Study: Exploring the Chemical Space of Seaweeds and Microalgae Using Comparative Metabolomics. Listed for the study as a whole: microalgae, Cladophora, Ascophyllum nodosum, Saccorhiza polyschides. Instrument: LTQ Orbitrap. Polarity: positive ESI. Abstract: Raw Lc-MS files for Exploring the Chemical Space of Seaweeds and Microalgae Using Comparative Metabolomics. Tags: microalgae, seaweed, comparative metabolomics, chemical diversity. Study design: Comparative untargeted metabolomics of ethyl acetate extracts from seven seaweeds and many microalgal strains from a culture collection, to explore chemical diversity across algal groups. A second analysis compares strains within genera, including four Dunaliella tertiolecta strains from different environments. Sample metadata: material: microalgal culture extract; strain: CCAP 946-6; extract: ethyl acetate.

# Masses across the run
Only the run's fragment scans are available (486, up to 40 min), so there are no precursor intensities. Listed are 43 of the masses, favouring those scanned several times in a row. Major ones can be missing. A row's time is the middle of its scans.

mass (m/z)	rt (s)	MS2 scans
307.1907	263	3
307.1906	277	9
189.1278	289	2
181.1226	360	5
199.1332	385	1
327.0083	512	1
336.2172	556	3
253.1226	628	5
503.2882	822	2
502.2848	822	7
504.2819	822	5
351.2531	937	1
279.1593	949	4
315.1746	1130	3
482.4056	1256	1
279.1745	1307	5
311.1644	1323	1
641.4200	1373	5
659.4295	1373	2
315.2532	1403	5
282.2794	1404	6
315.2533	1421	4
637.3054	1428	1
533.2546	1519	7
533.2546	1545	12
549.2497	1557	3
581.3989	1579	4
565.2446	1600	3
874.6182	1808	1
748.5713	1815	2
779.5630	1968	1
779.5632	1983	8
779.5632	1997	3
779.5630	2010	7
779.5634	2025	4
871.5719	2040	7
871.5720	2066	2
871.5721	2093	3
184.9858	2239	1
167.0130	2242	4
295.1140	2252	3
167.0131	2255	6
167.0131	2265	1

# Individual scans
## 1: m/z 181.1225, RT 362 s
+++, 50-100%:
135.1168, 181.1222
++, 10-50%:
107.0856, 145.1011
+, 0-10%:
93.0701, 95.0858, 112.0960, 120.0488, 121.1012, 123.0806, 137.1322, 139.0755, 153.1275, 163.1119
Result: [M+H]+ of C11H16O2, probably Dihydroactinidiolide, CC1(C)CCCC2(C)OC(=O)C=C12. Estimated probability 0.81. Likely class: Benzofurans.
Assigned peaks: m/z 95.0858 C7H11+ loss of C4H6O2; m/z 107.0856 C8H11+ loss of C3H6O2; m/z 121.1012 C9H13+ loss of C2H4O2; m/z 135.1168 C10H15+ loss of CH2O2; m/z 139.0755 C8H11O2+ loss of C3H6; m/z 145.1011 C11H13+ loss of 2 H2O; m/z 153.1275 C10H17O+ loss of CO; m/z 163.1119 C11H15O+ loss of H2O; m/z 181.1222 C11H17O2+ (precursor)
Possible structures for C11H16O2 [M+H]+ (probability): Dihydroactinidiolide, CC1(C)CCCC2(C)OC(=O)C=C12: 81%; other: 19%

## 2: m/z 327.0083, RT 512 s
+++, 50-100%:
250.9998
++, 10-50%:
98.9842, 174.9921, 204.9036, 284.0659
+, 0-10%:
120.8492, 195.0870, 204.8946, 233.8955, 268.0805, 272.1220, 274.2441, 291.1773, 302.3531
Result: [M+H]+ of C9H18Cl3O4P; a weak lead is Tris(1-chloro-2-propyl)phosphate, CC(CCl)OP(=O)(OC(C)CCl)OC(C)CCl or something close to it. Estimated probability 0.53. Likely class: Organic phosphoric acids and derivatives.
Possible structures for C9H18Cl3O4P [M+H]+ (probability): Tris(1-chloro-2-propyl)phosphate, CC(CCl)OP(=O)(OC(C)CCl)OC(C)CCl: 38%; 1-chloropropan-2-yl bis(3-chloropropyl) phosphate, CC(CCl)OP(=O)(OCCCCl)OCCCCl: 4%; Tris(3-chloropropyl) phosphate, O=P(OCCCCl)(OCCCCl)OCCCCl: 3%; other: 55%

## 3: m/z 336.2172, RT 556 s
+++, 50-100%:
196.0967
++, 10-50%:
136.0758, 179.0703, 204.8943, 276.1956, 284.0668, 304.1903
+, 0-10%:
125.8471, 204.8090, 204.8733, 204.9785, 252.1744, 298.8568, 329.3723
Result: C19H30NO4+; most likely C19H29NO4 as [M+H]+. No structure assigned. Estimated probability 0.97. Likely class: Carboxylic acids and derivatives.
Assigned peaks: m/z 136.0758 C8H10NO+; m/z 179.0703 C10H11O3+; m/z 196.0967 C10H14NO3+; m/z 252.1744 C18H22N+; m/z 276.1956 C17H26NO2+ loss of C2H4O2; m/z 304.1903 C18H26NO3+ loss of CH4O
Possible structures for C19H29NO4 [M+H]+ (probability): CCCCCCCCC(=O)NC(Cc1ccc(O)cc1)C(=O)OC (in silico): 18%; other: 82%

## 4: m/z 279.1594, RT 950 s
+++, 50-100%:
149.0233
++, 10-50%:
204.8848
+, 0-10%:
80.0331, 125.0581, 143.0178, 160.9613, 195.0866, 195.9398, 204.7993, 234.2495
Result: C16H23O4+; most likely C16H22O4 as [M+H]+. No structure assigned. Estimated probability 0.95. Likely class: Benzene and substituted derivatives.
Assigned peaks: m/z 149.0233 C8H5O3+
Possible structures for C16H22O4 [M+H]+ (probability): Diisobutyl phthalate, CC(C)COC(=O)c1ccccc1C(=O)OCC(C)C: 18%; Octyl hydrogen phthalate, CCCCCCCCOC(=O)c1ccccc1C(=O)O: 4%; Dibutyl phthalate, CCCCOC(=O)c1ccccc1C(=O)OCCCC: 4%; other: 74%

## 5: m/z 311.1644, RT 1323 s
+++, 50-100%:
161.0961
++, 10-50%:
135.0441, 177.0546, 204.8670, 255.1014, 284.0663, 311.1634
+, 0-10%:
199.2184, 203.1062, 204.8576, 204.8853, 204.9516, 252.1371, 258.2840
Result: Tentatively Avobenzone, COc1ccc(C(=O)CC(=O)c2ccc(C(C)(C)C)cc2)cc1 (C20H22O3, [M+H]+). Estimated probability 0.54. Likely class: Linear 1,3-diarylpropanoids. A better scan would help confirm this.
Assigned peaks: m/z 135.0441 C8H7O2+; m/z 161.0961 C11H13O+; m/z 177.0546 C10H9O3+; m/z 203.1062 C13H15O2+; m/z 255.1014 C16H15O3+ loss of C4H8; m/z 311.1634 C20H23O3+ (precursor)
Possible structures for C20H22O3 [M+H]+ (probability): Avobenzone, COc1ccc(C(=O)CC(=O)c2ccc(C(C)(C)C)cc2)cc1: 54%; COc1ccc(C(O)=CC(=O)c2ccc(C(C)(C)C)cc2)cc1: 3%; other: 43%

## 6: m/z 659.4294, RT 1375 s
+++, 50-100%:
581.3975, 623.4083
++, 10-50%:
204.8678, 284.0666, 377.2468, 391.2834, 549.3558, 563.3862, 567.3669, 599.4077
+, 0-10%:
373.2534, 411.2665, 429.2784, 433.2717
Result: Tentatively Fucoxanthin, CC(=O)OC1CC(C)(C)C(=C=CC(C)=CC=CC(C)=CC=CC=C(C)C=CC=C(C)C(=O)CC23OC2(C)CC(O)CC3(C)C)C(C)(O)C1 (C42H58O6, [M+H]+). Estimated probability 0.68.
Assigned peaks: m/z 373.2534 C27H33O+; m/z 377.2468 C26H33O2+; m/z 391.2834 C24H39O4+; m/z 429.2784 C30H37O2+; m/z 549.3558 C35H49O5+; m/z 567.3669 C35H51O6+ loss of C7H8; m/z 581.3975 C40H53O3+ loss of C2H6O3; m/z 599.4077 C40H55O4+ loss of C2H4O2; m/z 623.4083 C42H55O4+ loss of 2 H2O
Possible structures for C42H58O6 [M+H]+ (probability): Fucoxanthin, CC(=O)OC1CC(C)(C)C(=C=CC(C)=CC=CC(C)=CC=CC=C(C)C=CC=C(C)C(=O)CC23OC2(C)CC(O)CC3(C)C)C(C)(O)C1: 68%; other: 32%

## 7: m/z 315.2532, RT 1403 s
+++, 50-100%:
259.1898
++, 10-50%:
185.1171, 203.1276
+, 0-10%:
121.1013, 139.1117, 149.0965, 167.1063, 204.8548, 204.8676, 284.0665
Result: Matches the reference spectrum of Dibutyl sebacate. Formula C18H34O4, ion [M+H]+, structure CCCCOC(=O)CCCCCCCCC(=O)OCCCC. Belongs to Lipids and lipid-like molecules / Fatty Acyls.
Assigned peaks: m/z 121.1013 C9H13+; m/z 139.1117 C9H15O+; m/z 149.0965 C10H13O+; m/z 167.1063 C10H15O2+; m/z 185.1171 C10H17O3+; m/z 203.1276 C10H19O4+; m/z 259.1898 C14H27O4+ from *OC(=O)CCCCCCCCC(=O)OCCCC

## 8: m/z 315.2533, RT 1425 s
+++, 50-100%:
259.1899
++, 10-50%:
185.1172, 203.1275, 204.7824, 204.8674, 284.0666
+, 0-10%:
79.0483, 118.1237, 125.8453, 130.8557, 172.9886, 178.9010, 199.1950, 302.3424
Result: [M+H]+ of C18H34O4; a weak lead is Dibutyl sebacate, CCCCOC(=O)CCCCCCCCC(=O)OCCCC or something close to it. Estimated probability 0.65. Likely class: Fatty Acyls.
Assigned peaks: m/z 185.1172 C10H17O3+; m/z 203.1275 C10H19O4+; m/z 259.1899 C14H27O4+ loss of C4H8
Possible structures for C18H34O4 [M+H]+ (probability): Dibutyl sebacate, CCCCOC(=O)CCCCCCCCC(=O)OCCCC: 43%; other: 57%

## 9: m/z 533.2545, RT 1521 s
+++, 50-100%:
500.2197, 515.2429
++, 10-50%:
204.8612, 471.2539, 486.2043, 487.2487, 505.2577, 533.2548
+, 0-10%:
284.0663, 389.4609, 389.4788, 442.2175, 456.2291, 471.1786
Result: C33H33N4O3+; most likely C33H32N4O3 as [M+H]+. No structure assigned. Estimated probability 0.77. Likely class: Tetrapyrroles and derivatives.
Assigned peaks: m/z 442.2175 C32H28NO+ loss of CH5N3O2; m/z 456.2291 C28H30N3O3+ loss of C5H3N; m/z 471.2539 C32H31N4+ loss of CH2O3; m/z 486.2043 C31H26N4O2+•; m/z 487.2487 C32H31N4O+ loss of CH2O2; m/z 500.2197 C32H28N4O2+•; m/z 515.2429 C33H31N4O2+ loss of H2O; m/z 533.2548 C33H33N4O3+ (precursor)

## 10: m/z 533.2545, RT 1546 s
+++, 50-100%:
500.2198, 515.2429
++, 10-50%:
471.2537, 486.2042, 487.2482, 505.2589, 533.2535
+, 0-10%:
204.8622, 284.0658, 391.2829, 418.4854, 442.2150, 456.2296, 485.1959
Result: C33H33N4O3+; most likely C33H32N4O3 as [M+H]+. No structure assigned. Estimated probability 0.78. Likely class: Tetrapyrroles and derivatives.
Assigned peaks: m/z 471.2537 C32H31N4+ loss of CH2O3; m/z 485.1959 C31H25N4O2+; m/z 486.2042 C31H26N4O2+•; m/z 487.2482 C32H31N4O+ loss of CH2O2; m/z 500.2198 C32H28N4O2+•; m/z 505.2589 C32H33N4O2+ loss of CO; m/z 515.2429 C33H31N4O2+ loss of H2O; m/z 533.2535 C33H33N4O3+ (precursor)

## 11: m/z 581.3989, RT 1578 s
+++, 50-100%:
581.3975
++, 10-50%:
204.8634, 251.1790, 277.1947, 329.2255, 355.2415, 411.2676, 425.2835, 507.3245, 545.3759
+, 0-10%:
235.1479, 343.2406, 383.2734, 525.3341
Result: C40H53O3+; most likely C40H52O3 as [M+H]+. No structure assigned. Estimated probability 0.82. Likely class: Prenol lipids.
Assigned peaks: m/z 235.1479 C18H19+; m/z 251.1790 C19H23+; m/z 277.1947 C21H25+; m/z 329.2255 C25H29+; m/z 355.2415 C27H31+; m/z 383.2734 C29H35+; m/z 411.2676 C30H35O+; m/z 425.2835 C31H37O+; m/z 507.3245 C36H43O2+ loss of C4H10O; m/z 581.3975 C40H53O3+ (precursor)

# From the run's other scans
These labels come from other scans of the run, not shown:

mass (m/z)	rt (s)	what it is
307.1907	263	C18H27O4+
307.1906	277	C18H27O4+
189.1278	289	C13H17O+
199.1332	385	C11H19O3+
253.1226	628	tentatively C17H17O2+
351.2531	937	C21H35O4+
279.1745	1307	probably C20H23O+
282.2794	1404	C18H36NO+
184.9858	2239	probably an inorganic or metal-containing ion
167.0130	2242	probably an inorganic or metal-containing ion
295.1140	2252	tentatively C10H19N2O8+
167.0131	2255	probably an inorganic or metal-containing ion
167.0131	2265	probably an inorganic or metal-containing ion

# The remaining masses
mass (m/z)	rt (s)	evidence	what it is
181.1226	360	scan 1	likely Dihydroactinidiolide, C11H16O2 [M+H]+
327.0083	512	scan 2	tentatively Tris(1-chloro-2-propyl)phosphate or an isomer, C9H18Cl3O4P [M+H]+, usually a lab contaminant
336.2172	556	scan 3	probably C19H29NO4 [M+H]+
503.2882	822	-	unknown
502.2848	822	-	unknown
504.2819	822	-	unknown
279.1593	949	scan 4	probably C16H22O4 [M+H]+
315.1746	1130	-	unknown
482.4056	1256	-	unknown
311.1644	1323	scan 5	tentatively Avobenzone, C20H22O3 [M+H]+
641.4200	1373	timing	probably [M+H-H2O]+ of the molecule that gives 659.4295 (tentatively Fucoxanthin)
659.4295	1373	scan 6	tentatively Fucoxanthin, C42H58O6 [M+H]+
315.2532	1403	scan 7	putatively Dibutyl sebacate, C18H34O4 [M+H]+, usually a lab contaminant
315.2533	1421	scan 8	tentatively Dibutyl sebacate or an isomer, C18H34O4 [M+H]+, usually a lab contaminant
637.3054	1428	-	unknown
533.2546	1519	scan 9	probably C33H32N4O3 [M+H]+
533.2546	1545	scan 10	probably C33H32N4O3 [M+H]+
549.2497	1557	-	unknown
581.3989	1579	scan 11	probably C40H52O3 [M+H]+
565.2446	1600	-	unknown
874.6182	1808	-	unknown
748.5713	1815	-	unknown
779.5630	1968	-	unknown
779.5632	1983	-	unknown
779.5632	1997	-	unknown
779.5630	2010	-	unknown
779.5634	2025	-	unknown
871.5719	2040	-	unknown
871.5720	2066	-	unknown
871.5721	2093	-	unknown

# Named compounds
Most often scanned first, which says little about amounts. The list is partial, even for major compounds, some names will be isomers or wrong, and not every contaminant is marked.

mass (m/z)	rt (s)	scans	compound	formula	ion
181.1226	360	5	likely Dihydroactinidiolide	C11H16O2	[M+H]+
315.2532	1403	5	putatively Dibutyl sebacate, usually a lab contaminant	C18H34O4	[M+H]+
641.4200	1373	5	tentatively Fucoxanthin	C42H58O6	probably [M+H-H2O]+
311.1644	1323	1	tentatively Avobenzone	C20H22O3	[M+H]+
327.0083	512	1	tentatively Tris(1-chloro-2-propyl)phosphate or an isomer, usually a lab contaminant	C9H18Cl3O4P	[M+H]+